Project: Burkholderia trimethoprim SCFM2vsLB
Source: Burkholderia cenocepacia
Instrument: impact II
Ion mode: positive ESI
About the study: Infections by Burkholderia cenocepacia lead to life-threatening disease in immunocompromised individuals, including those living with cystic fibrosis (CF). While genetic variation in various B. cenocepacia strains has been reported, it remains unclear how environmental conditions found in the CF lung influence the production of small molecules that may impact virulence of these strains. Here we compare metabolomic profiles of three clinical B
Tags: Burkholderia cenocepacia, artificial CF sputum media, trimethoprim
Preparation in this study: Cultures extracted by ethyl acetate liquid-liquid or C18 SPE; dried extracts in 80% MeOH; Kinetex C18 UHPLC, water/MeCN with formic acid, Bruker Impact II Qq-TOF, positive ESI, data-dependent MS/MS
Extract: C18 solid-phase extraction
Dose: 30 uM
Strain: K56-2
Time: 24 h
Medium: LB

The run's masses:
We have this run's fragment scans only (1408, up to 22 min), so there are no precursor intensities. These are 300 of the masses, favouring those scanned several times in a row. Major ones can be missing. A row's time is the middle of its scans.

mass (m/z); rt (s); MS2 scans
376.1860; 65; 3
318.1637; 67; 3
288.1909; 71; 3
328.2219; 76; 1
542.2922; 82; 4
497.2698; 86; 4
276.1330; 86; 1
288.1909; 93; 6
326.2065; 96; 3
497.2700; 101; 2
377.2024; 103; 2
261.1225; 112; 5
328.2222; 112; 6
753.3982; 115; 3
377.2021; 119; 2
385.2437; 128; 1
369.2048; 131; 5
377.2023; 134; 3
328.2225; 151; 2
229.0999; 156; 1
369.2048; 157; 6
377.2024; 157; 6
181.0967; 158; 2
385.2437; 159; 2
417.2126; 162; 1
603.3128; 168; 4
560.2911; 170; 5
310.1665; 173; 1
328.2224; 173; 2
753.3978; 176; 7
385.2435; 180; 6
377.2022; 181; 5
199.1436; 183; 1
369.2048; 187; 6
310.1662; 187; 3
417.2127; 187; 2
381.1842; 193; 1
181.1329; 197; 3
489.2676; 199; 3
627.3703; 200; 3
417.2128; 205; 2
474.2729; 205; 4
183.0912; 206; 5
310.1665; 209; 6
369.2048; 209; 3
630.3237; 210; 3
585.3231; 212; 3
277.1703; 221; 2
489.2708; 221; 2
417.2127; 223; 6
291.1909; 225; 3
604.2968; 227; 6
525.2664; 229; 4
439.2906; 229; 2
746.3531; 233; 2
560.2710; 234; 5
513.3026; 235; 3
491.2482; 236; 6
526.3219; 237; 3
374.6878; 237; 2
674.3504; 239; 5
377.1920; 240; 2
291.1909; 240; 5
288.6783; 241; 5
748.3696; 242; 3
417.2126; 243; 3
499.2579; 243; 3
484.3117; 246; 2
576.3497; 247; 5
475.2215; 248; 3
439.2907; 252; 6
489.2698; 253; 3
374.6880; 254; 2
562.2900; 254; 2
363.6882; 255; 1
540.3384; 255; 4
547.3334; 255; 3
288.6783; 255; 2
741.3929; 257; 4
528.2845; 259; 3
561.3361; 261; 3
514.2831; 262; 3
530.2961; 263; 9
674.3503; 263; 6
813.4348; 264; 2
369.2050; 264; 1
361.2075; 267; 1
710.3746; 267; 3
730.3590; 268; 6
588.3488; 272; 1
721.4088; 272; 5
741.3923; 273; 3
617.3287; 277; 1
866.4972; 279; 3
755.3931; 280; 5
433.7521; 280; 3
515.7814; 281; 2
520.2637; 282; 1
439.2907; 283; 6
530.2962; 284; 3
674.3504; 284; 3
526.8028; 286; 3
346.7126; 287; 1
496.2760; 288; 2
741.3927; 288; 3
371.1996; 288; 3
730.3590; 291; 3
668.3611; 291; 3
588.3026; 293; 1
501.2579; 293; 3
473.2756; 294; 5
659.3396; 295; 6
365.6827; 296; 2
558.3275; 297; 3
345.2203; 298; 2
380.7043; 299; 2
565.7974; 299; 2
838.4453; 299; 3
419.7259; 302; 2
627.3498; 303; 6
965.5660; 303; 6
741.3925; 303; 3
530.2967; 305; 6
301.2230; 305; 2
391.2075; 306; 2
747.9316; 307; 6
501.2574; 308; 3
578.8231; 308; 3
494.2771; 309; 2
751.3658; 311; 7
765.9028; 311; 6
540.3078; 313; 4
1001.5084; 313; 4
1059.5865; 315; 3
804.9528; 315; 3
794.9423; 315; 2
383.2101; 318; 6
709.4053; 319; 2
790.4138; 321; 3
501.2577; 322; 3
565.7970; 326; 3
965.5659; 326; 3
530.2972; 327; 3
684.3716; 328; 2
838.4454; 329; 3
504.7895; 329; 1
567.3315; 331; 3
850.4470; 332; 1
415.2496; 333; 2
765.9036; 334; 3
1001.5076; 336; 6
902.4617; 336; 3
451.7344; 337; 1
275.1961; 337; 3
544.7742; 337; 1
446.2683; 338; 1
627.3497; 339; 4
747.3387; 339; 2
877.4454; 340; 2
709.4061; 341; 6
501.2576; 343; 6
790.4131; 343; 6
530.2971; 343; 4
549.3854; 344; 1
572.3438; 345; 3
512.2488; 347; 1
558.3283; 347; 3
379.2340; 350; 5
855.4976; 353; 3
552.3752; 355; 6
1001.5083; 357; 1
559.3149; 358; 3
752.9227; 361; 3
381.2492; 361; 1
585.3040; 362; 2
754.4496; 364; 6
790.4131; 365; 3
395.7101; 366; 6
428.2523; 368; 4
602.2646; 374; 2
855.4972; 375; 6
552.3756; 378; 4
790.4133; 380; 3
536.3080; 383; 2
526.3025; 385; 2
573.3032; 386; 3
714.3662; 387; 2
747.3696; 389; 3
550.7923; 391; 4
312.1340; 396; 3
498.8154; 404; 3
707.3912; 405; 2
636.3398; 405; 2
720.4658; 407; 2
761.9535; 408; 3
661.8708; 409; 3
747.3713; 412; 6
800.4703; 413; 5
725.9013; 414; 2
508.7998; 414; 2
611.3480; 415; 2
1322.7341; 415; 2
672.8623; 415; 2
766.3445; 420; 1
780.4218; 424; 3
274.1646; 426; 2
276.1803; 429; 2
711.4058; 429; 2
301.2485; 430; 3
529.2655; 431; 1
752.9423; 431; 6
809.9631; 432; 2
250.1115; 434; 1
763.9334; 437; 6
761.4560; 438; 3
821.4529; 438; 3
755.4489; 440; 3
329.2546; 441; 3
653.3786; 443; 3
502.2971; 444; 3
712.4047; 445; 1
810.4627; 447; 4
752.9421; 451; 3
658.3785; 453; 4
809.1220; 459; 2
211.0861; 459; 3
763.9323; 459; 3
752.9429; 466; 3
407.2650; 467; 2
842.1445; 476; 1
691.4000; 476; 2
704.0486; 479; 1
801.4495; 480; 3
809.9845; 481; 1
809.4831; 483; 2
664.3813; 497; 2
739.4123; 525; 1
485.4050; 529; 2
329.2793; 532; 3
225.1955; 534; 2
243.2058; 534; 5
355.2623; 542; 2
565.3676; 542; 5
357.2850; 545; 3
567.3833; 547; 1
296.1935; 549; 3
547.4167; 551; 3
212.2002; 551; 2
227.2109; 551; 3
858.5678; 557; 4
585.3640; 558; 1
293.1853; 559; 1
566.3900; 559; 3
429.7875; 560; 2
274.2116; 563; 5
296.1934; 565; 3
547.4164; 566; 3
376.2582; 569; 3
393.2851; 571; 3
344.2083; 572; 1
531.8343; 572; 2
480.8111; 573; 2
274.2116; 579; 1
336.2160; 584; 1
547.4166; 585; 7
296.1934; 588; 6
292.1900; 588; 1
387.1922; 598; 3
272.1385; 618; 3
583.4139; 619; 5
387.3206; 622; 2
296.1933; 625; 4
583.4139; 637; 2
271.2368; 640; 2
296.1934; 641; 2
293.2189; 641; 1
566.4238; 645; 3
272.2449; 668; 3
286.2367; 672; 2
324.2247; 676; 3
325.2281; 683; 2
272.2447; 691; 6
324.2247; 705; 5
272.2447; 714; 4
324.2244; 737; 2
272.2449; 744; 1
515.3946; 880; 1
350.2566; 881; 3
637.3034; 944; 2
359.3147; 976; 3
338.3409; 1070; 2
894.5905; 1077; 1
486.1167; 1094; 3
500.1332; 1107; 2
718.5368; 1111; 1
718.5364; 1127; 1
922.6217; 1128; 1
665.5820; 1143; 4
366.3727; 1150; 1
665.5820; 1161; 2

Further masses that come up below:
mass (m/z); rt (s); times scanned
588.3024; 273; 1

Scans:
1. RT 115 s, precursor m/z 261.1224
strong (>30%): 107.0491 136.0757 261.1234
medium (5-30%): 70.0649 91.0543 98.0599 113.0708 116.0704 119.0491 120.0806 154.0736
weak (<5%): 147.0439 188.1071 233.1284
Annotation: Tentative: cyclo(tyrosyl-prolyl) (C14H16N2O3, [M+H]+), O=C1C(Cc2ccc(O)cc2)N=C(O)C2CCCN12, or a close isomer. Belongs to Carboxylic acids and derivatives.
Assigned peaks: 70.0649: C4H8N+ | 98.0599: C5H8NO+ | 107.0491: C7H7O+ | 113.0708: C5H9N2O+ | 119.0491: C8H7O+ | 136.0757: C8H10NO+ | 147.0439: C9H7O2+ | 154.0736: C7H10N2O2+• | 188.1071: C12H14NO+ | 233.1284: C13H17N2O2+ | 261.1234: precursor

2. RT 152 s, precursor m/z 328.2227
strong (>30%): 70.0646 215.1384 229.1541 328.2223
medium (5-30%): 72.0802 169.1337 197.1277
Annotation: [M+H]+ of C16H29N3O4; a weak lead is Diprotin B, CC(C)CC(NC(=O)C1CCCN1C(=O)C(N)C(C)C)C(=O)O or something close to it. Estimated probability 0.52.
Ranked candidates for C16H29N3O4 [M+H]+: Diprotin B, CC(C)CC(NC(=O)C1CCCN1C(=O)C(N)C(C)C)C(=O)O, p=0.30 | CCC(C)C(NC(=O)C1CCCN1C(=O)C(N)C(C)C)C(=O)O, p=0.11 | not listed, p=0.59
Assigned peaks: 70.0646: C4H8N+ | 72.0802: C4H10N+ | 169.1337: C9H17N2O+ | 197.1277: C10H17N2O2+ | 215.1384: C10H19N2O3+ | 229.1541: C11H21N2O3+ | 328.2223: precursor

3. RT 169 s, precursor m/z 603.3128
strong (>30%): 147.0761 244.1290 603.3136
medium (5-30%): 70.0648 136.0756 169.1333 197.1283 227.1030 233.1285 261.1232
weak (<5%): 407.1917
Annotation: Likely CC(C)C(N)C(=O)N1CCCC1C(=O)NC(Cc1ccc(O)cc1)C(=O)N1CCCC1C(=O)NC(CCC(N)=O)C(=O)O or a close isomer (C29H42N6O8, [M+H]+). Estimated probability 0.79. Likely class: Polypeptides.
Assigned peaks: 70.0648: C4H8N+ | 136.0756: C8H10NO+ | 147.0761: C5H11N2O3+ | 169.1333: C9H17N2O+ | 197.1283: C10H17N2O2+ | 233.1285: C13H17N2O2+ | 244.1290: C10H18N3O4+ | 261.1232: C14H17N2O3+ | 407.1917: C19H27N4O6+ | 603.3136: precursor

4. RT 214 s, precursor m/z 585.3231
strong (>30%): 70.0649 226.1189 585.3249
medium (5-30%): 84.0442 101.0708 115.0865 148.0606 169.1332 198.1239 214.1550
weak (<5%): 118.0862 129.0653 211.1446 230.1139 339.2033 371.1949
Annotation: [M+H]+ of C26H44N6O9; a weak lead is CC(C)CC(NC(=O)C(CCC(N)=O)NC(=O)C1CCCN1C(=O)C(N)C(C)C)C(=O)NC(CCC(=O)O)C(=O)O or something close to it. Estimated probability 0.52.
Ranked candidates for C26H44N6O9 [M+H]+: CC(C)CC(NC(=O)C(CCC(N)=O)NC(=O)C1CCCN1C(=O)C(N)C(C)C)C(=O)NC(CCC(=O)O)C(=O)O, p=0.11 | not listed, p=0.89
Assigned peaks: 70.0649: C4H8N+ | 84.0442: C4H6NO+ | 101.0708: C4H9N2O+ | 115.0865: C5H11N2O+ | 118.0862: C5H12NO2+ | 129.0653: C5H9N2O2+ | 148.0606: C5H10NO4+ | 169.1332: C9H17N2O+ | 198.1239: C9H16N3O2+ | 211.1446: C11H19N2O2+ | 214.1550: C10H20N3O2+ | 226.1189: C10H16N3O3+ | 230.1139: C9H16N3O4+ | 339.2033: C16H27N4O4+ | 585.3249: precursor

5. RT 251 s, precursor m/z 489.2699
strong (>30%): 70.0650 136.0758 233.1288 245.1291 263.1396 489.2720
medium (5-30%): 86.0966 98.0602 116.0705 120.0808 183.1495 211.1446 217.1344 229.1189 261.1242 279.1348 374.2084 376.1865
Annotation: [M+H]+ of C25H36N4O6; a weak lead is CC(C)CC(N)C(=O)N1CCCC1C(=O)NC(Cc1ccc(O)cc1)C(=O)N1CCCC1C(=O)O or something close to it. Estimated probability 0.64. Likely class: Polypeptides.
Assigned peaks: 70.0650: C4H8N+ | 86.0966: C5H12N+ | 98.0602: C5H8NO+ | 116.0705: C5H10NO2+ | 120.0808: C8H10N+ | 136.0758: C8H10NO+ | 183.1495: C10H19N2O+ | 211.1446: C11H19N2O2+ | 229.1189: C10H17N2O4+ | 233.1288: C13H17N2O2+ | 245.1291: C14H17N2O2+ | 263.1396: C14H19N2O3+ | 376.1865: C19H26N3O5+ | 489.2720: precursor

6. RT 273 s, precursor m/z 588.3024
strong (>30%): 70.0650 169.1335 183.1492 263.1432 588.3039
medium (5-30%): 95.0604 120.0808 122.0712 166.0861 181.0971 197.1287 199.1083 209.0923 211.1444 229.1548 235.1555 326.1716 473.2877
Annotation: [M+H]+ of C29H41N5O8; a weak lead is CC(C)C(NC(=O)C1CCCN1)C(=O)NC(CCC(=O)O)C(=O)N1CCCC1C(=O)NC(Cc1ccccc1)C(=O)O or something close to it. Estimated probability 0.50.
Assigned peaks: 70.0650: C4H8N+ | 95.0604: C5H7N2+ | 120.0808: C8H10N+ | 122.0712: C6H8N3+ | 166.0861: C9H12NO2+ | 169.1335: C9H17N2O+ | 181.0971: C9H13N2O2+ | 183.1492: C10H19N2O+ | 197.1287: C10H17N2O2+ | 199.1083: C9H15N2O3+ | 209.0923: C10H13N2O3+ | 211.1444: C11H19N2O2+ | 229.1548: C11H21N2O3+ | 235.1555: C12H19N4O+ | 263.1432: C19H19O+ | 326.1716: C15H24N3O5+ | 588.3039: precursor

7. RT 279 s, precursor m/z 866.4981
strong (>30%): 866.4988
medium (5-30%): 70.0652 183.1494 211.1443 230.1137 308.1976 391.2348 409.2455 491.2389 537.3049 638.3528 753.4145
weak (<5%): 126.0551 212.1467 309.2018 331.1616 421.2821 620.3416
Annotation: [M+H]+ of C40H67N9O12; a weak lead is CCC(C)C(N)C(=O)N1CCCC1C(=O)N1CCCC1C(=O)NC(CC(C)C)C(=O)NC(C(=O)NC(CCC(N)=O)C(=O)NC(C(=O)N1CCCC1C(=O)O)C(C)O)C(C)O or something close to it. Estimated probability 0.51. Likely class: Polypeptides.
Ranked candidates for C40H67N9O12 [M+H]+: CCC(C)C(N)C(=O)N1CCCC1C(=O)N1CCCC1C(=O)NC(CC(C)C)C(=O)NC(C(=O)NC(CCC(N)=O)C(=O)NC(C(=O)N1CCCC1C(=O)O)C(C)O)C(C)O, p=0.12 | not listed, p=0.88
Assigned peaks: 70.0652: C4H8N+ | 126.0551: C6H8NO2+ | 183.1494: C10H19N2O+ | 211.1443: C11H19N2O2+ | 421.2821: C23H33N8+ | 491.2389: C25H35N2O8+ | 638.3528: C33H52NO11+ | 753.4145: C34H57N8O11+ | 866.4988: precursor

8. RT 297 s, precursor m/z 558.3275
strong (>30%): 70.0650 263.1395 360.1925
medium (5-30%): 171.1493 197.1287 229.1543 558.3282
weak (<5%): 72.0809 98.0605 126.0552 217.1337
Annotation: Likely CC(C)C(N)C(=O)NC(C(=O)N1CCCC1C(=O)N1CCCC1C(=O)NC(Cc1ccccc1)C(=O)O)C(C)C or a close isomer (C29H43N5O6, [M+H]+). Estimated probability 0.78. Likely class: Polypeptides.
Assigned peaks: 70.0650: C4H8N+ | 72.0809: C4H10N+ | 98.0605: C5H8NO+ | 126.0552: C6H8NO2+ | 171.1493: C9H19N2O+ | 197.1287: C10H17N2O2+ | 217.1337: C13H17N2O+ | 229.1543: C11H21N2O3+ | 263.1395: C14H19N2O3+ | 558.3282: precursor

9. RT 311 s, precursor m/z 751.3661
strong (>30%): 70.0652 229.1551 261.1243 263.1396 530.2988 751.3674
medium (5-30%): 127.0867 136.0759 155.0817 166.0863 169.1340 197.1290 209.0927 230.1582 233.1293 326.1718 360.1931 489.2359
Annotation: [M+H]+ of C38H50N6O10; a weak lead is CC(C)C(NC(=O)C1CCCN1C(=O)C(N)Cc1ccc(O)cc1)C(=O)NC(CCC(=O)O)C(=O)N1CCCC1C(=O)NC(Cc1ccccc1)C(=O)O or something close to it. Estimated probability 0.51.
Assigned peaks: 70.0652: C4H8N+ | 127.0867: C6H11N2O+ | 136.0759: C8H10NO+ | 155.0817: C7H11N2O2+ | 166.0863: C9H12NO2+ | 169.1340: C9H17N2O+ | 197.1290: C10H17N2O2+ | 209.0927: C10H13N2O3+ | 229.1551: C11H21N2O3+ | 263.1396: C14H19N2O3+ | 751.3674: precursor

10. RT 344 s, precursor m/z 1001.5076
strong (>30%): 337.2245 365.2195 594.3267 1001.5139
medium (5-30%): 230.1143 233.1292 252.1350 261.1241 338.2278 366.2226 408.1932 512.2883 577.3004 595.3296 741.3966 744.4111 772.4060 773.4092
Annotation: [M+H]+ of C50H68N10O12; a weak lead is CCC(C)C(NC(=O)C1CCCN1C(=O)CNC(=O)C1CCCN1C(=O)C(Cc1ccccc1)NC(=O)C1CCCN1C(=O)C(N)Cc1ccc(O)cc1)C(=O)N1CCCC1C(=O)NC(CC(N)=O)C(=O)O or something close to it. Estimated probability 0.51. Likely class: Carboxylic acids and derivatives.
Ranked candidates for C50H68N10O12 [M+H]+: CCC(C)C(NC(=O)C1CCCN1C(=O)CNC(=O)C1CCCN1C(=O)C(Cc1ccccc1)NC(=O)C1CCCN1C(=O)C(N)Cc1ccc(O)cc1)C(=O)N1CCCC1C(=O)NC(CC(N)=O)C(=O)O, p=0.38 | not listed, p=0.62
Assigned peaks: 233.1292: C13H17N2O2+ | 252.1350: C14H20O4+• | 337.2245: C19H31NO4+• | 365.2195: C19H25N8+ | 512.2883: C28H34N9O+ | 1001.5139: precursor

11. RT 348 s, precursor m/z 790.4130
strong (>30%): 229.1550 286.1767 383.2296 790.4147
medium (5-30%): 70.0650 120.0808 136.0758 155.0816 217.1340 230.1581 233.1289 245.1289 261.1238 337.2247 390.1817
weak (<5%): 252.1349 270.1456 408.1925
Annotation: Likely CCC(C)C(NC(=O)C1CCCN1C(=O)CNC(=O)C1CCCN1C(=O)C(Cc1ccccc1)NC(=O)C1CCCN1C(=O)C(N)Cc1ccc(O)cc1)C(=O)O or a close isomer (C41H55N7O9, [M+H]+). Estimated probability 0.73.
Assigned peaks: 70.0650: C4H8N+ | 120.0808: C8H10N+ | 136.0758: C8H10NO+ | 155.0816: C7H11N2O2+ | 217.1340: C13H17N2O+ | 229.1550: C11H21N2O3+ | 233.1289: C13H17N2O2+ | 245.1289: C14H17N2O2+ | 252.1349: C12H18N3O3+ | 261.1238: C14H17N2O3+ | 270.1456: C13H16N7+ | 390.1817: C23H24N3O3+ | 790.4147: precursor

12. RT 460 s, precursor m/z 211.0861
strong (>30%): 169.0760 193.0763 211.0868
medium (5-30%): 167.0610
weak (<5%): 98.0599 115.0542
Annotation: Likely 1-acetyl beta carboline, CC(=O)c1nccc2c1[nH]c1ccccc12 (C13H10N2O, [M+H]+). Estimated probability 0.74.
Ranked candidates for C13H10N2O [M+H]+: 1-acetyl beta carboline, CC(=O)c1nccc2c1[nH]c1ccccc12, p=0.74 | 1-(3H-benzo[e]benzimidazol-2-yl)ethanone, CC(=O)c1nc2c(ccc3ccccc32)[nH]1, p=0.05 | not listed, p=0.21
Assigned peaks: 115.0542: C9H7+ | 167.0610: C11H7N2+ | 169.0760: C11H9N2+ | 193.0763: C13H9N2+ | 211.0868: precursor

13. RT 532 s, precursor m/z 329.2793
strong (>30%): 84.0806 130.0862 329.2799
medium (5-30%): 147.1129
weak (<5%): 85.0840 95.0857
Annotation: [M+H]+ of C18H36N2O3; a weak lead is Lauroyl Lysine, CCCCCCCCCCCC(=O)NCCCCC(N)C(=O)O or something close to it. Estimated probability 0.64. Likely class: Carboxylic acids and derivatives.
Assigned peaks: 84.0806: C5H10N+ | 95.0857: C7H11+ | 130.0862: C6H12NO2+ | 147.1129: C6H15N2O2+ | 329.2799: precursor

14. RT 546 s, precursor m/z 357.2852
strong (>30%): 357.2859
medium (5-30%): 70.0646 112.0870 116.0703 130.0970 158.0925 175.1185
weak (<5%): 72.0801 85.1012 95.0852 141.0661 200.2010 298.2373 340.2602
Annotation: Level 3: C18H36N4O3 | [M+H]+ | Arg-C12:0 or isomer | CCCCCCCCCCCC(=O)NC(CCCNC(=N)N)C(=O)O Chain isomers are possible. Class: Carboxylic acids and derivatives.
Assigned peaks: 70.0646: C4H8N+ | 72.0801: C4H10N+ | 85.1012: C6H13+ | 95.0852: C7H11+ | 112.0870: C5H10N3+ | 116.0703: C5H10NO2+ | 130.0970: C5H12N3O+ | 141.0661: C6H9N2O2+ | 158.0925: C6H12N3O2+ | 175.1185: C6H15N4O2+ | 200.2010: C12H26NO+ | 298.2373: C17H32NO3+ | 340.2602: C18H34N3O3+ | 357.2859: precursor

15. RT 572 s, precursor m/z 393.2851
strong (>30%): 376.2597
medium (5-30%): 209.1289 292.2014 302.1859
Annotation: Tentatively CC(C)(C)C(=O)Nc1cc(NC(=O)C(C)(C)C)cc(NC(=O)C(C)(C)C)c1 (C21H33N3O3, [M+NH4]+). Estimated probability 0.65. Likely class: Benzene and substituted derivatives.
Ranked candidates for C21H33N3O3 [M+NH4]+: CC(C)(C)C(=O)Nc1cc(NC(=O)C(C)(C)C)cc(NC(=O)C(C)(C)C)c1, p=0.65 | N-[3,5-bis(2-methylbutanoylamino)phenyl]-2-methylbutanamide, CCC(C)C(=O)Nc1cc(NC(=O)C(C)CC)cc(NC(=O)C(C)CC)c1, p=0.05 | not listed, p=0.30
Assigned peaks: 209.1289: C11H17N2O2+ | 292.2014: C16H26N3O2+ | 376.2597: C21H34N3O3+

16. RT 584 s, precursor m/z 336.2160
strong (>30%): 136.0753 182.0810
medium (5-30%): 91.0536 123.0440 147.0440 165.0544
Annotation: Neutral formula C19H29NO4 ([M+H]+); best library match C10:0 N-Acyl Tyrosine, SMILES CCCCCCCCCC(=O)NC(Cc1ccc(O)cc1)C(=O)O.
Assigned peaks: 91.0536: C7H7+ benzyl/tropylium | 123.0440: C7H7O2+ | 136.0753: C8H10NO+ tyrosine immonium | 147.0440: C9H7O2+ | 165.0544: C9H9O3+ from *C(Cc1ccc(O)cc1)C(=O)O | 182.0810: C9H12NO3+ from *NC(Cc1ccc(O)cc1)C(=O)O

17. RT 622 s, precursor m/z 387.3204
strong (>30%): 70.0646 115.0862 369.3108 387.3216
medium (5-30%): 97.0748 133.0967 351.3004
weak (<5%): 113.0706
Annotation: Tentative: 3-hydroxyhexadecanoyl ornithine (C21H42N2O4, [M+H]+), CCCCCCCCCCCCCC(O)CC(=O)NC(CCCN)C(=O)O, or a close isomer. Branching and double-bond position are not determined by this spectrum.
Assigned peaks: 70.0646: C4H8N+ | 113.0706: C5H9N2O+ | 115.0862: C5H11N2O+ | 133.0967: C5H13N2O2+ | 351.3004: C21H39N2O2+ | 369.3108: C21H41N2O3+ | 387.3216: precursor

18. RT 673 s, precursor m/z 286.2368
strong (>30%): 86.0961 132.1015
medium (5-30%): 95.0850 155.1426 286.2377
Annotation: [M+H]+ of C16H31NO3; a weak lead is 2-(decanoylamino)hexanoic acid, CCCCCCCCCC(=O)NC(CCCC)C(=O)O or something close to it. Estimated probability 0.51. Likely class: Carboxylic acids and derivatives.
Assigned peaks: 86.0961: C5H12N+ | 95.0850: C7H11+ | 132.1015: C6H14NO2+ | 155.1426: C10H19O+ | 286.2377: precursor

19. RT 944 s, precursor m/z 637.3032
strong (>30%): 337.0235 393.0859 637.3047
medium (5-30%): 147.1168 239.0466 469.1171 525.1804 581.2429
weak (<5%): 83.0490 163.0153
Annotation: Tentatively CC(C)(C)c1ccc(OP2(=O)OCC3(CO2)COP(=O)(Oc2ccc(C(C)(C)C)cc2C(C)(C)C)OC3)c(C(C)(C)C)c1 (C33H50O8P2, [M+H]+). Estimated probability 0.64. Likely class: Organic phosphoric acids and derivatives.
Ranked candidates for C33H50O8P2 [M+H]+: CC(C)(C)c1ccc(OP2(=O)OCC3(CO2)COP(=O)(Oc2ccc(C(C)(C)C)cc2C(C)(C)C)OC3)c(C(C)(C)C)c1, p=0.64 | not listed, p=0.36
Assigned peaks: 83.0490: C5H7O+ | 147.1168: C11H15+ | 163.0153: C5H8O4P+ | 239.0466: C11H12O4P+ | 337.0235: C11H15O8P2+ | 393.0859: C15H23O8P2+ | 469.1171: C21H27O8P2+ | 525.1804: C25H35O8P2+ | 581.2429: C29H43O8P2+ | 637.3047: precursor

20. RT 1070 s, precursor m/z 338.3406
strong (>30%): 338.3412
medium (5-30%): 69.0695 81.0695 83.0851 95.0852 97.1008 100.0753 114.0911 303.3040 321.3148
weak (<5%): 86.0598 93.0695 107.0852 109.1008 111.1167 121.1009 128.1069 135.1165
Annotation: Lipid FA 22:1 amide (C22H43NO, [M+H]+), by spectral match.
Assigned peaks: 81.0695: C6H9+ | 83.0851: C6H11+ | 86.0598: C4H8NO+ | 93.0695: C7H9+ | 95.0852: C7H11+ | 97.1008: C7H13+ | 100.0753: C5H10NO+ | 107.0852: C8H11+ | 109.1008: C8H13+ | 111.1167: C8H15+ | 114.0911: C6H12NO+ | 121.1009: C9H13+ | 128.1069: C7H14NO+ | 135.1165: C10H15+ | 303.3040: C22H39+ | 321.3148: C22H41O+ | 338.3412: precursor

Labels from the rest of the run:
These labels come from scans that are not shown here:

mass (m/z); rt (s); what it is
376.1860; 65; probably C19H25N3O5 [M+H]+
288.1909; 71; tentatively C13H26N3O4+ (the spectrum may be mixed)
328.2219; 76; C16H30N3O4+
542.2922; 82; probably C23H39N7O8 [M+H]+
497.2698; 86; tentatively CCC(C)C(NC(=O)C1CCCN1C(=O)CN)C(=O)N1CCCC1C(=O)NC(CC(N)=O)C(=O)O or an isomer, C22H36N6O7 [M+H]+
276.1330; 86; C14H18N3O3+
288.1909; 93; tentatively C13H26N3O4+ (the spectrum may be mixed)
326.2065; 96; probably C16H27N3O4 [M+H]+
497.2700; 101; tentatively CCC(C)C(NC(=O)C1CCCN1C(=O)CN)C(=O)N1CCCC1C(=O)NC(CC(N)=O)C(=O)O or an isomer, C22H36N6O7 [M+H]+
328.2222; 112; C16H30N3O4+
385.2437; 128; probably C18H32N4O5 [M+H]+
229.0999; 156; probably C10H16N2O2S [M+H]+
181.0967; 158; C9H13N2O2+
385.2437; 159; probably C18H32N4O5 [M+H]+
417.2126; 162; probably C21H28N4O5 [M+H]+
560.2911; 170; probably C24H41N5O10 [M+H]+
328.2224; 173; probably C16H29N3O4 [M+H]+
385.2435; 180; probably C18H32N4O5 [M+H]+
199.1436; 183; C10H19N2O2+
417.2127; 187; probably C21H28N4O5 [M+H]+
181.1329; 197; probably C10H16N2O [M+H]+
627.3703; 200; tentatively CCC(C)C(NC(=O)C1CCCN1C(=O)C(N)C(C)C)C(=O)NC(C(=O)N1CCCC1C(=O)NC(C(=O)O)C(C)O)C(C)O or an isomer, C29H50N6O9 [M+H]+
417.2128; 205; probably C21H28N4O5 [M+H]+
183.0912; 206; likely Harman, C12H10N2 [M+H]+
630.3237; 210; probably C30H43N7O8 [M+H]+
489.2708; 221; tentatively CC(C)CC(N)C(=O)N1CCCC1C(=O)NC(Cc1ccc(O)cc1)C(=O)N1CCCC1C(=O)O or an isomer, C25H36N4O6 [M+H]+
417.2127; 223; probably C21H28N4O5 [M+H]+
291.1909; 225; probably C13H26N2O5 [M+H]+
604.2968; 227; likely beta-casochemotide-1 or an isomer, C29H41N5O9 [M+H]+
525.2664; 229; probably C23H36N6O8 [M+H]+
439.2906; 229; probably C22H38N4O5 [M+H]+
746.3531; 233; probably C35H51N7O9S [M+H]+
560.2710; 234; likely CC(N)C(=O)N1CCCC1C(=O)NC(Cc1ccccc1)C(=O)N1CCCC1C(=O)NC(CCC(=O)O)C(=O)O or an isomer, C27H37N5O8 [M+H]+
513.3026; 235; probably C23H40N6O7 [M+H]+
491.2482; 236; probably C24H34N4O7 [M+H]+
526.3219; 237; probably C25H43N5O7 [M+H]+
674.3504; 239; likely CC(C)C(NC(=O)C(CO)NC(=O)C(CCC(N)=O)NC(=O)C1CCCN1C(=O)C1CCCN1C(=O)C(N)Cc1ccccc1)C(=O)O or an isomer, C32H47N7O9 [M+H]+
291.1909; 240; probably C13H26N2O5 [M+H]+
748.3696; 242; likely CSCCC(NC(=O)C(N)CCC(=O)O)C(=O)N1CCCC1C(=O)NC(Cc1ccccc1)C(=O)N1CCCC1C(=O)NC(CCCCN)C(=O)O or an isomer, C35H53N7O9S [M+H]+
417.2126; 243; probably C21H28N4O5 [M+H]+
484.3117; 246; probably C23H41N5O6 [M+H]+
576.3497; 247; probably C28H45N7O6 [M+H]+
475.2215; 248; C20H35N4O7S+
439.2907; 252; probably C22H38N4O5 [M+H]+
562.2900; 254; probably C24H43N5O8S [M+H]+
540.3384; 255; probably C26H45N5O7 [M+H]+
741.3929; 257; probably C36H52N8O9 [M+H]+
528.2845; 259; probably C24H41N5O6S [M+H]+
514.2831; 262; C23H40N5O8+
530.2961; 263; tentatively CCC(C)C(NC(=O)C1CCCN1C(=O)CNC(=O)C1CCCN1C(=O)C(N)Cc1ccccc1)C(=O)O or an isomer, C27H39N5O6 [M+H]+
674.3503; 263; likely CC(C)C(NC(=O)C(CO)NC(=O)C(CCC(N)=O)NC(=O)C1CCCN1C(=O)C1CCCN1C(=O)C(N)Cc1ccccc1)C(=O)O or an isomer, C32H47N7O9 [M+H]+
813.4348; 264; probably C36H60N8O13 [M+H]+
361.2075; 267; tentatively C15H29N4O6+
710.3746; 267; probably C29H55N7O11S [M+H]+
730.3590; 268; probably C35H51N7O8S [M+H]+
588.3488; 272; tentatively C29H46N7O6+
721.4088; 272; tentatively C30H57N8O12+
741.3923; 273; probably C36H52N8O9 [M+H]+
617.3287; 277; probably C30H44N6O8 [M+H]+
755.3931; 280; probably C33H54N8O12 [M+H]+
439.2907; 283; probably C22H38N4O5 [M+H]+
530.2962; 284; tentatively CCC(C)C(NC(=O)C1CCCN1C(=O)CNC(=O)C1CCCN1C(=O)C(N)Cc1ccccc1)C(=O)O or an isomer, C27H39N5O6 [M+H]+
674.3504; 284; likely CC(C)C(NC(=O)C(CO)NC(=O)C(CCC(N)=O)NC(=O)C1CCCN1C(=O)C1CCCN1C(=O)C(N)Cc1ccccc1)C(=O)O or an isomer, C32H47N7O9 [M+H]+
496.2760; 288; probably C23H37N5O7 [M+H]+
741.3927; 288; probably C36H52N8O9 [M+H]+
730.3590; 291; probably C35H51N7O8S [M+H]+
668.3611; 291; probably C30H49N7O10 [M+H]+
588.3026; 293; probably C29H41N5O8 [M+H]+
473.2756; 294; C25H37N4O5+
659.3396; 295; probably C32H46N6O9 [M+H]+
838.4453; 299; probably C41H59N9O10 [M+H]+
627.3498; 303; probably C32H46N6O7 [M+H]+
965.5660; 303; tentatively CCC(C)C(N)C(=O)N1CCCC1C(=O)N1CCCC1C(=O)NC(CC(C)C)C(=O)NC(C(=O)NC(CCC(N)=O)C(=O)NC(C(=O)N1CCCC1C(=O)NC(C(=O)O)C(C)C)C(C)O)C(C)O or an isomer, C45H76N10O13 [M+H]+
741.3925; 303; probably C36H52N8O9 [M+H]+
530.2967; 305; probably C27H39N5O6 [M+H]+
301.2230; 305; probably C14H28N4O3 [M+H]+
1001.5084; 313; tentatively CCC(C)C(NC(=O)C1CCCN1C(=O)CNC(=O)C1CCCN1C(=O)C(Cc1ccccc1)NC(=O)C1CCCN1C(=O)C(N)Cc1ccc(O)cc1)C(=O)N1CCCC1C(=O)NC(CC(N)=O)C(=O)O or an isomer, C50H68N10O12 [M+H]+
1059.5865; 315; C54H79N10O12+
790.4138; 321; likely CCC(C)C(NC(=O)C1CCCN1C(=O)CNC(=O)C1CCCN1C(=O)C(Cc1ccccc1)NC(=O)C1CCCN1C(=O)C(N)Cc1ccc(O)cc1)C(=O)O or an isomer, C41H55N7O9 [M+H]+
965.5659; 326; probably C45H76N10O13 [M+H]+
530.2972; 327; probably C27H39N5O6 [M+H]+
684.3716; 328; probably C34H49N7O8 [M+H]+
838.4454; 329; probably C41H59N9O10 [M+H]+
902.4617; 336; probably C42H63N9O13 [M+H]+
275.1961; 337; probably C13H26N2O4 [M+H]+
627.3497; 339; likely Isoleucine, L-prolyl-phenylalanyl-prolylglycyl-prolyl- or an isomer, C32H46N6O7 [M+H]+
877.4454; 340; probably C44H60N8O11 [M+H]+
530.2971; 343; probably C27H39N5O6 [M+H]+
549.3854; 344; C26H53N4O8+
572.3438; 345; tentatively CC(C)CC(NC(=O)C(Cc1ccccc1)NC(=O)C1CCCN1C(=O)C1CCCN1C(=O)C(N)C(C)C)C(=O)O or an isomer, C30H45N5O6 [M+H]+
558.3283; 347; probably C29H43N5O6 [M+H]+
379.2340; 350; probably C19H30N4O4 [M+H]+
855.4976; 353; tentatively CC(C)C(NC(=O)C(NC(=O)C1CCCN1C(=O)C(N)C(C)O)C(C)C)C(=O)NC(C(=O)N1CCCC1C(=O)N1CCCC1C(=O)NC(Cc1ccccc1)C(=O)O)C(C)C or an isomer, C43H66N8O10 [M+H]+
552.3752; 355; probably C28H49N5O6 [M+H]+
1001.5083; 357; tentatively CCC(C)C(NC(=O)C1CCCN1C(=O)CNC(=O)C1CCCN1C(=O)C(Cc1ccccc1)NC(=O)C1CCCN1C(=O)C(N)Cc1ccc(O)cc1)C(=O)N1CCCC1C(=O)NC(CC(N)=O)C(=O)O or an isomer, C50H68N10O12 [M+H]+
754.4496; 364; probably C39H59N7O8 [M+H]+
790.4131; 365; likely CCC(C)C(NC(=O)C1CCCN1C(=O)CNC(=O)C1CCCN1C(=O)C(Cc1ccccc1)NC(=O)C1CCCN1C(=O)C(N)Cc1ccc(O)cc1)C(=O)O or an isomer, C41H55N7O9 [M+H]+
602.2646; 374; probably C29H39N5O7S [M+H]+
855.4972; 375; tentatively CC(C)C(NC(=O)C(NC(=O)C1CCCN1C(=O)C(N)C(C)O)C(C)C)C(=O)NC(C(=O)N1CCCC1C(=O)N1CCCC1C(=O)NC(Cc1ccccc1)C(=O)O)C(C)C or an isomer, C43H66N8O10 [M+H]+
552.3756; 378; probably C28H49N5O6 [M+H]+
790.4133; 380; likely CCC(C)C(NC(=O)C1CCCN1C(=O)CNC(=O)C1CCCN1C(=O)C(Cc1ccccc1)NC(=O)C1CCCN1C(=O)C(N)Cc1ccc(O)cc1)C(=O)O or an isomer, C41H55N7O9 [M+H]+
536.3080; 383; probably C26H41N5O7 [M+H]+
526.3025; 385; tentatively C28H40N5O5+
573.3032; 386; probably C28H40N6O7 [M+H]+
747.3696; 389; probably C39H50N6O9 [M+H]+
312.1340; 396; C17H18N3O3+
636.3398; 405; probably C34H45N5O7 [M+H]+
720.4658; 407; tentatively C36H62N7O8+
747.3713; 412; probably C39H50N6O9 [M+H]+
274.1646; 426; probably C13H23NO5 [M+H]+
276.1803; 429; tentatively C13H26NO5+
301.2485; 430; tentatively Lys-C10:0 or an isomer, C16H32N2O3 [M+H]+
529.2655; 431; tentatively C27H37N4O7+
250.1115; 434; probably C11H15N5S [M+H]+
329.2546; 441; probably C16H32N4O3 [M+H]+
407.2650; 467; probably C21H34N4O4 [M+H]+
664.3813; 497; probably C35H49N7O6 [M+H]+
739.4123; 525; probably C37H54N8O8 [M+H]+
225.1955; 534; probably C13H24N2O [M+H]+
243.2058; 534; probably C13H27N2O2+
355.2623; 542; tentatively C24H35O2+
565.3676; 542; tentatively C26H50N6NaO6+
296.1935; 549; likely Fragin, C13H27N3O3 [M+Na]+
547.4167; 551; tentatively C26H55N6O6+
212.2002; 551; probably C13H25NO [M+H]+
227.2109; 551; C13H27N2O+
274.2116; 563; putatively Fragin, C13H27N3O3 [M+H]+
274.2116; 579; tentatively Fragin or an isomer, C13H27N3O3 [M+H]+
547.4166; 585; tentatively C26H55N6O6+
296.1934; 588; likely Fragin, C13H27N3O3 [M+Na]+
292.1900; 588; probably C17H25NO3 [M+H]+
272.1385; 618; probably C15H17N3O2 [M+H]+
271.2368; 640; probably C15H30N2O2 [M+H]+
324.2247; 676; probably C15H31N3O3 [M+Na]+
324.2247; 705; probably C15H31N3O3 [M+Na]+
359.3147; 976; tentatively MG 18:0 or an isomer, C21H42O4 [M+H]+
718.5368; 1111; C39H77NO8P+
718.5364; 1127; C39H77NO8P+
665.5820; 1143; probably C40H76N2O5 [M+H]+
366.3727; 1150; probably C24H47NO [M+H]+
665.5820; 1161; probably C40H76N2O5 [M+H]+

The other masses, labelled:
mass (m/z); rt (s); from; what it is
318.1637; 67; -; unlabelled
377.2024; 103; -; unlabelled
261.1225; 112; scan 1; tentatively cyclo(tyrosyl-prolyl) or an isomer, C14H16N2O3 [M+H]+
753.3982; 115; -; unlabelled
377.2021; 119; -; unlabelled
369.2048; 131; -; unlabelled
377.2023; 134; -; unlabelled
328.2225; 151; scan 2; tentatively Diprotin B or an isomer, C16H29N3O4 [M+H]+
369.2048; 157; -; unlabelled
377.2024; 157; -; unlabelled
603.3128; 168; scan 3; likely CC(C)C(N)C(=O)N1CCCC1C(=O)NC(Cc1ccc(O)cc1)C(=O)N1CCCC1C(=O)NC(CCC(N)=O)C(=O)O or an isomer, C29H42N6O8 [M+H]+
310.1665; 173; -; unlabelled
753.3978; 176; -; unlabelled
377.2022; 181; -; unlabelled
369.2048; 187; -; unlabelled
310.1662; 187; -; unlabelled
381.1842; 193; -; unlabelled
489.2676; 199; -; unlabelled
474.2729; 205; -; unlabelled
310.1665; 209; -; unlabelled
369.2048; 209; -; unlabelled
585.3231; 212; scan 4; tentatively CC(C)CC(NC(=O)C(CCC(N)=O)NC(=O)C1CCCN1C(=O)C(N)C(C)C)C(=O)NC(CCC(=O)O)C(=O)O or an isomer, C26H44N6O9 [M+H]+
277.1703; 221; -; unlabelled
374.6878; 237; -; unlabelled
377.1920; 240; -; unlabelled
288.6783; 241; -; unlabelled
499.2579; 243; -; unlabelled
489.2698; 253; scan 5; tentatively CC(C)CC(N)C(=O)N1CCCC1C(=O)NC(Cc1ccc(O)cc1)C(=O)N1CCCC1C(=O)O or an isomer, C25H36N4O6 [M+H]+
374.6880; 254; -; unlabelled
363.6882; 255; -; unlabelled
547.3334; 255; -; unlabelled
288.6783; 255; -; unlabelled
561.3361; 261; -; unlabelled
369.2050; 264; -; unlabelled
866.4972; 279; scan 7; tentatively CCC(C)C(N)C(=O)N1CCCC1C(=O)N1CCCC1C(=O)NC(CC(C)C)C(=O)NC(C(=O)NC(CCC(N)=O)C(=O)NC(C(=O)N1CCCC1C(=O)O)C(C)O)C(C)O or an isomer, C40H67N9O12 [M+H]+
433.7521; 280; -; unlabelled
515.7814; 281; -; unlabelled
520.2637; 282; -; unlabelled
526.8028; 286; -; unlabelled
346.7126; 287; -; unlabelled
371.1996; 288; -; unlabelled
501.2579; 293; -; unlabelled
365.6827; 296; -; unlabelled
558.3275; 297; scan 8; likely CC(C)C(N)C(=O)NC(C(=O)N1CCCC1C(=O)N1CCCC1C(=O)NC(Cc1ccccc1)C(=O)O)C(C)C or an isomer, C29H43N5O6 [M+H]+
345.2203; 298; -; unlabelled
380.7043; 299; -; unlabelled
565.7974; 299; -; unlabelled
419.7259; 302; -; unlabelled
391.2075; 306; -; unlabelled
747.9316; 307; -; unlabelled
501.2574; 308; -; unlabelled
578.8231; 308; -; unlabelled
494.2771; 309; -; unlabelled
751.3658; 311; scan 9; tentatively CC(C)C(NC(=O)C1CCCN1C(=O)C(N)Cc1ccc(O)cc1)C(=O)NC(CCC(=O)O)C(=O)N1CCCC1C(=O)NC(Cc1ccccc1)C(=O)O or an isomer, C38H50N6O10 [M+H]+
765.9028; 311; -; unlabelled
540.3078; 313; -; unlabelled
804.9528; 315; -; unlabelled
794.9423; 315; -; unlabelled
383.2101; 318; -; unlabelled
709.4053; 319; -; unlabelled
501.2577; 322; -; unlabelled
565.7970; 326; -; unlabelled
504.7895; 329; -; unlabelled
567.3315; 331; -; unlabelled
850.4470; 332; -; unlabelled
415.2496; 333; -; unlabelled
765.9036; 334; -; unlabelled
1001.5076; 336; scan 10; tentatively CCC(C)C(NC(=O)C1CCCN1C(=O)CNC(=O)C1CCCN1C(=O)C(Cc1ccccc1)NC(=O)C1CCCN1C(=O)C(N)Cc1ccc(O)cc1)C(=O)N1CCCC1C(=O)NC(CC(N)=O)C(=O)O or an isomer, C50H68N10O12 [M+H]+
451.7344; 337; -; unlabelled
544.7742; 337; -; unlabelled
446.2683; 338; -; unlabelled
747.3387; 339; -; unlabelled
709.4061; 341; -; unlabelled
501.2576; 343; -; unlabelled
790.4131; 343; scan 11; likely CCC(C)C(NC(=O)C1CCCN1C(=O)CNC(=O)C1CCCN1C(=O)C(Cc1ccccc1)NC(=O)C1CCCN1C(=O)C(N)Cc1ccc(O)cc1)C(=O)O or an isomer, C41H55N7O9 [M+H]+
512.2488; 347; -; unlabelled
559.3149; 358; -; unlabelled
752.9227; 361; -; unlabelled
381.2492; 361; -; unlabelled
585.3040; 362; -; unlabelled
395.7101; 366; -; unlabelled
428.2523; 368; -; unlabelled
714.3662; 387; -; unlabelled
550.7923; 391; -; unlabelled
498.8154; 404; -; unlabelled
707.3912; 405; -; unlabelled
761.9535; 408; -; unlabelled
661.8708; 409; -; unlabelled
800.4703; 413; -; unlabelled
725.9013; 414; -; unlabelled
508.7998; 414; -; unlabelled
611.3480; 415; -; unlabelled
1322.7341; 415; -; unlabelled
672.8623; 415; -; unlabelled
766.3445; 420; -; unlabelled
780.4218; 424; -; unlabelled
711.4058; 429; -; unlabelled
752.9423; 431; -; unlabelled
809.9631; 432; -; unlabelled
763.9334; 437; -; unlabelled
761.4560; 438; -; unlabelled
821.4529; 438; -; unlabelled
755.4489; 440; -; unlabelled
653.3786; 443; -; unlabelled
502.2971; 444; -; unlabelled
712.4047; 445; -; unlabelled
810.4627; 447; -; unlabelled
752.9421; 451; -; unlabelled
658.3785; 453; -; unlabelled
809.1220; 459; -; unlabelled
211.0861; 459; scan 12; likely 1-acetyl beta carboline, C13H10N2O [M+H]+
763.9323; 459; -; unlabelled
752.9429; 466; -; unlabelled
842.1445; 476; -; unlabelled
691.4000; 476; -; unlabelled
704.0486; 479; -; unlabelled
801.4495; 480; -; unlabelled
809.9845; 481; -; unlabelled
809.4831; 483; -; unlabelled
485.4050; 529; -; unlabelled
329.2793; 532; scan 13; tentatively Lauroyl Lysine or an isomer, C18H36N2O3 [M+H]+
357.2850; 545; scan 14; tentatively Arg-C12:0 or an isomer, C18H36N4O3 [M+H]+
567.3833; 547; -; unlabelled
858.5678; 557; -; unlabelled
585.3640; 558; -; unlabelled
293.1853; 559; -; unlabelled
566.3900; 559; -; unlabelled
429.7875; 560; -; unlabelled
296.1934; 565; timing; probably [M+Na]+ of the molecule that gives 274.2116 (putatively Fragin)
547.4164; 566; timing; probably [2M+H]+ of the molecule that gives 274.2116 (putatively Fragin)
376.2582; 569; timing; probably [M+H]+ of the molecule that gives 393.2851 (C21H33N3O3), usually a lab contaminant
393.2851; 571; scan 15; tentatively CC(C)(C)C(=O)Nc1cc(NC(=O)C(C)(C)C)cc(NC(=O)C(C)(C)C)c1, C21H33N3O3 [M+NH4]+, usually a lab contaminant
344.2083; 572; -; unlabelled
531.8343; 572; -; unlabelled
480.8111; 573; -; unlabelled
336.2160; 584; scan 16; putatively C10:0 N-Acyl Tyrosine, C19H29NO4 [M+H]+
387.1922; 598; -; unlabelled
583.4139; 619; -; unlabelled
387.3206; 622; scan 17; tentatively 3-hydroxyhexadecanoyl ornithine or an isomer, C21H42N2O4 [M+H]+
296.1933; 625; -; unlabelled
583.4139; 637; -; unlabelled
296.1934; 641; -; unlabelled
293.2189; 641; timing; probably [M+Na]+ of the molecule that gives 271.2368 (C15H30N2O2)
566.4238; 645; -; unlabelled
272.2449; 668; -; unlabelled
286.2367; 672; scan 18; tentatively 2-(decanoylamino)hexanoic acid or an isomer, C16H31NO3 [M+H]+
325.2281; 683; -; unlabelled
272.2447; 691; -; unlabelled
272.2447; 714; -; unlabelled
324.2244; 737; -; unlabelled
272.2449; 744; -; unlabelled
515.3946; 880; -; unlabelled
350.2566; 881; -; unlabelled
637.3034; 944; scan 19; tentatively CC(C)(C)c1ccc(OP2(=O)OCC3(CO2)COP(=O)(Oc2ccc(C(C)(C)C)cc2C(C)(C)C)OC3)c(C(C)(C)C)c1, C33H50O8P2 [M+H]+, usually a lab contaminant
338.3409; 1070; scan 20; putatively FA 22:1 amide, C22H43NO [M+H]+, usually a lab contaminant
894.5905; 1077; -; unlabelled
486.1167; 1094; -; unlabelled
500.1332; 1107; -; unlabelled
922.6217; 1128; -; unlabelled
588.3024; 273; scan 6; tentatively CC(C)C(NC(=O)C1CCCN1)C(=O)NC(CCC(=O)O)C(=O)N1CCCC1C(=O)NC(Cc1ccccc1)C(=O)O or an isomer, C29H41N5O8 [M+H]+

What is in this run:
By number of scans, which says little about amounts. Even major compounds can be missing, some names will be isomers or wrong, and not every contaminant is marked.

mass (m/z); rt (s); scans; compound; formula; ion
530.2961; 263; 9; tentatively CCC(C)C(NC(=O)C1CCCN1C(=O)CNC(=O)C1CCCN1C(=O)C(N)Cc1ccccc1)C(=O)O or an isomer; C27H39N5O6; [M+H]+
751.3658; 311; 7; tentatively CC(C)C(NC(=O)C1CCCN1C(=O)C(N)Cc1ccc(O)cc1)C(=O)NC(CCC(=O)O)C(=O)N1CCCC1C(=O)NC(Cc1ccccc1)C(=O)O or an isomer; C38H50N6O10; [M+H]+
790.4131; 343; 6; likely CCC(C)C(NC(=O)C1CCCN1C(=O)CNC(=O)C1CCCN1C(=O)C(Cc1ccccc1)NC(=O)C1CCCN1C(=O)C(N)Cc1ccc(O)cc1)C(=O)O or an isomer; C41H55N7O9; [M+H]+
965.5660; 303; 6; tentatively CCC(C)C(N)C(=O)N1CCCC1C(=O)N1CCCC1C(=O)NC(CC(C)C)C(=O)NC(C(=O)NC(CCC(N)=O)C(=O)NC(C(=O)N1CCCC1C(=O)NC(C(=O)O)C(C)C)C(C)O)C(C)O or an isomer; C45H76N10O13; [M+H]+
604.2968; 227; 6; likely beta-casochemotide-1 or an isomer; C29H41N5O9; [M+H]+
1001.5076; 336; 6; tentatively CCC(C)C(NC(=O)C1CCCN1C(=O)CNC(=O)C1CCCN1C(=O)C(Cc1ccccc1)NC(=O)C1CCCN1C(=O)C(N)Cc1ccc(O)cc1)C(=O)N1CCCC1C(=O)NC(CC(N)=O)C(=O)O or an isomer; C50H68N10O12; [M+H]+
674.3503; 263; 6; likely CC(C)C(NC(=O)C(CO)NC(=O)C(CCC(N)=O)NC(=O)C1CCCN1C(=O)C1CCCN1C(=O)C(N)Cc1ccccc1)C(=O)O or an isomer; C32H47N7O9; [M+H]+
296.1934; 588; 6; likely Fragin; C13H27N3O3; [M+Na]+
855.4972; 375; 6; tentatively CC(C)C(NC(=O)C(NC(=O)C1CCCN1C(=O)C(N)C(C)O)C(C)C)C(=O)NC(C(=O)N1CCCC1C(=O)N1CCCC1C(=O)NC(Cc1ccccc1)C(=O)O)C(C)C or an isomer; C43H66N8O10; [M+H]+
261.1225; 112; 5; tentatively cyclo(tyrosyl-prolyl) or an isomer; C14H16N2O3; [M+H]+
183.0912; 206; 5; likely Harman; C12H10N2; [M+H]+
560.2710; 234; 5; likely CC(N)C(=O)N1CCCC1C(=O)NC(Cc1ccccc1)C(=O)N1CCCC1C(=O)NC(CCC(=O)O)C(=O)O or an isomer; C27H37N5O8; [M+H]+
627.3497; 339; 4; likely Isoleucine, L-prolyl-phenylalanyl-prolylglycyl-prolyl- or an isomer; C32H46N6O7; [M+H]+
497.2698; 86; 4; tentatively CCC(C)C(NC(=O)C1CCCN1C(=O)CN)C(=O)N1CCCC1C(=O)NC(CC(N)=O)C(=O)O or an isomer; C22H36N6O7; [M+H]+
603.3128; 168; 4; likely CC(C)C(N)C(=O)N1CCCC1C(=O)NC(Cc1ccc(O)cc1)C(=O)N1CCCC1C(=O)NC(CCC(N)=O)C(=O)O or an isomer; C29H42N6O8; [M+H]+
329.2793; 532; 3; tentatively Lauroyl Lysine or an isomer; C18H36N2O3; [M+H]+
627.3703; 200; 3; tentatively CCC(C)C(NC(=O)C1CCCN1C(=O)C(N)C(C)C)C(=O)NC(C(=O)N1CCCC1C(=O)NC(C(=O)O)C(C)O)C(C)O or an isomer; C29H50N6O9; [M+H]+
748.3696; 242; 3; likely CSCCC(NC(=O)C(N)CCC(=O)O)C(=O)N1CCCC1C(=O)NC(Cc1ccccc1)C(=O)N1CCCC1C(=O)NC(CCCCN)C(=O)O or an isomer; C35H53N7O9S; [M+H]+
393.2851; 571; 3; tentatively CC(C)(C)C(=O)Nc1cc(NC(=O)C(C)(C)C)cc(NC(=O)C(C)(C)C)c1, usually a lab contaminant; C21H33N3O3; [M+NH4]+
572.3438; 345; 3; tentatively CC(C)CC(NC(=O)C(Cc1ccccc1)NC(=O)C1CCCN1C(=O)C1CCCN1C(=O)C(N)C(C)C)C(=O)O or an isomer; C30H45N5O6; [M+H]+
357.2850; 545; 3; tentatively Arg-C12:0 or an isomer; C18H36N4O3; [M+H]+
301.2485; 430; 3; tentatively Lys-C10:0 or an isomer; C16H32N2O3; [M+H]+
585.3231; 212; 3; tentatively CC(C)CC(NC(=O)C(CCC(N)=O)NC(=O)C1CCCN1C(=O)C(N)C(C)C)C(=O)NC(CCC(=O)O)C(=O)O or an isomer; C26H44N6O9; [M+H]+
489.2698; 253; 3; tentatively CC(C)CC(N)C(=O)N1CCCC1C(=O)NC(Cc1ccc(O)cc1)C(=O)N1CCCC1C(=O)O or an isomer; C25H36N4O6; [M+H]+
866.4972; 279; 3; tentatively CCC(C)C(N)C(=O)N1CCCC1C(=O)N1CCCC1C(=O)NC(CC(C)C)C(=O)NC(C(=O)NC(CCC(N)=O)C(=O)NC(C(=O)N1CCCC1C(=O)O)C(C)O)C(C)O or an isomer; C40H67N9O12; [M+H]+
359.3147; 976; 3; tentatively MG 18:0 or an isomer; C21H42O4; [M+H]+
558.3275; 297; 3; likely CC(C)C(N)C(=O)NC(C(=O)N1CCCC1C(=O)N1CCCC1C(=O)NC(Cc1ccccc1)C(=O)O)C(C)C or an isomer; C29H43N5O6; [M+H]+
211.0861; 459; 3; likely 1-acetyl beta carboline; C13H10N2O; [M+H]+
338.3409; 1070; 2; putatively FA 22:1 amide, usually a lab contaminant; C22H43NO; [M+H]+
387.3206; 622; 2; tentatively 3-hydroxyhexadecanoyl ornithine or an isomer; C21H42N2O4; [M+H]+
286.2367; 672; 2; tentatively 2-(decanoylamino)hexanoic acid or an isomer; C16H31NO3; [M+H]+
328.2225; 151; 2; tentatively Diprotin B or an isomer; C16H29N3O4; [M+H]+
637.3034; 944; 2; tentatively CC(C)(C)c1ccc(OP2(=O)OCC3(CO2)COP(=O)(Oc2ccc(C(C)(C)C)cc2C(C)(C)C)OC3)c(C(C)(C)C)c1, usually a lab contaminant; C33H50O8P2; [M+H]+
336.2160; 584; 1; putatively C10:0 N-Acyl Tyrosine; C19H29NO4; [M+H]+
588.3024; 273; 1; tentatively CC(C)C(NC(=O)C1CCCN1)C(=O)NC(CCC(=O)O)C(=O)N1CCCC1C(=O)NC(Cc1ccccc1)C(=O)O or an isomer; C29H41N5O8; [M+H]+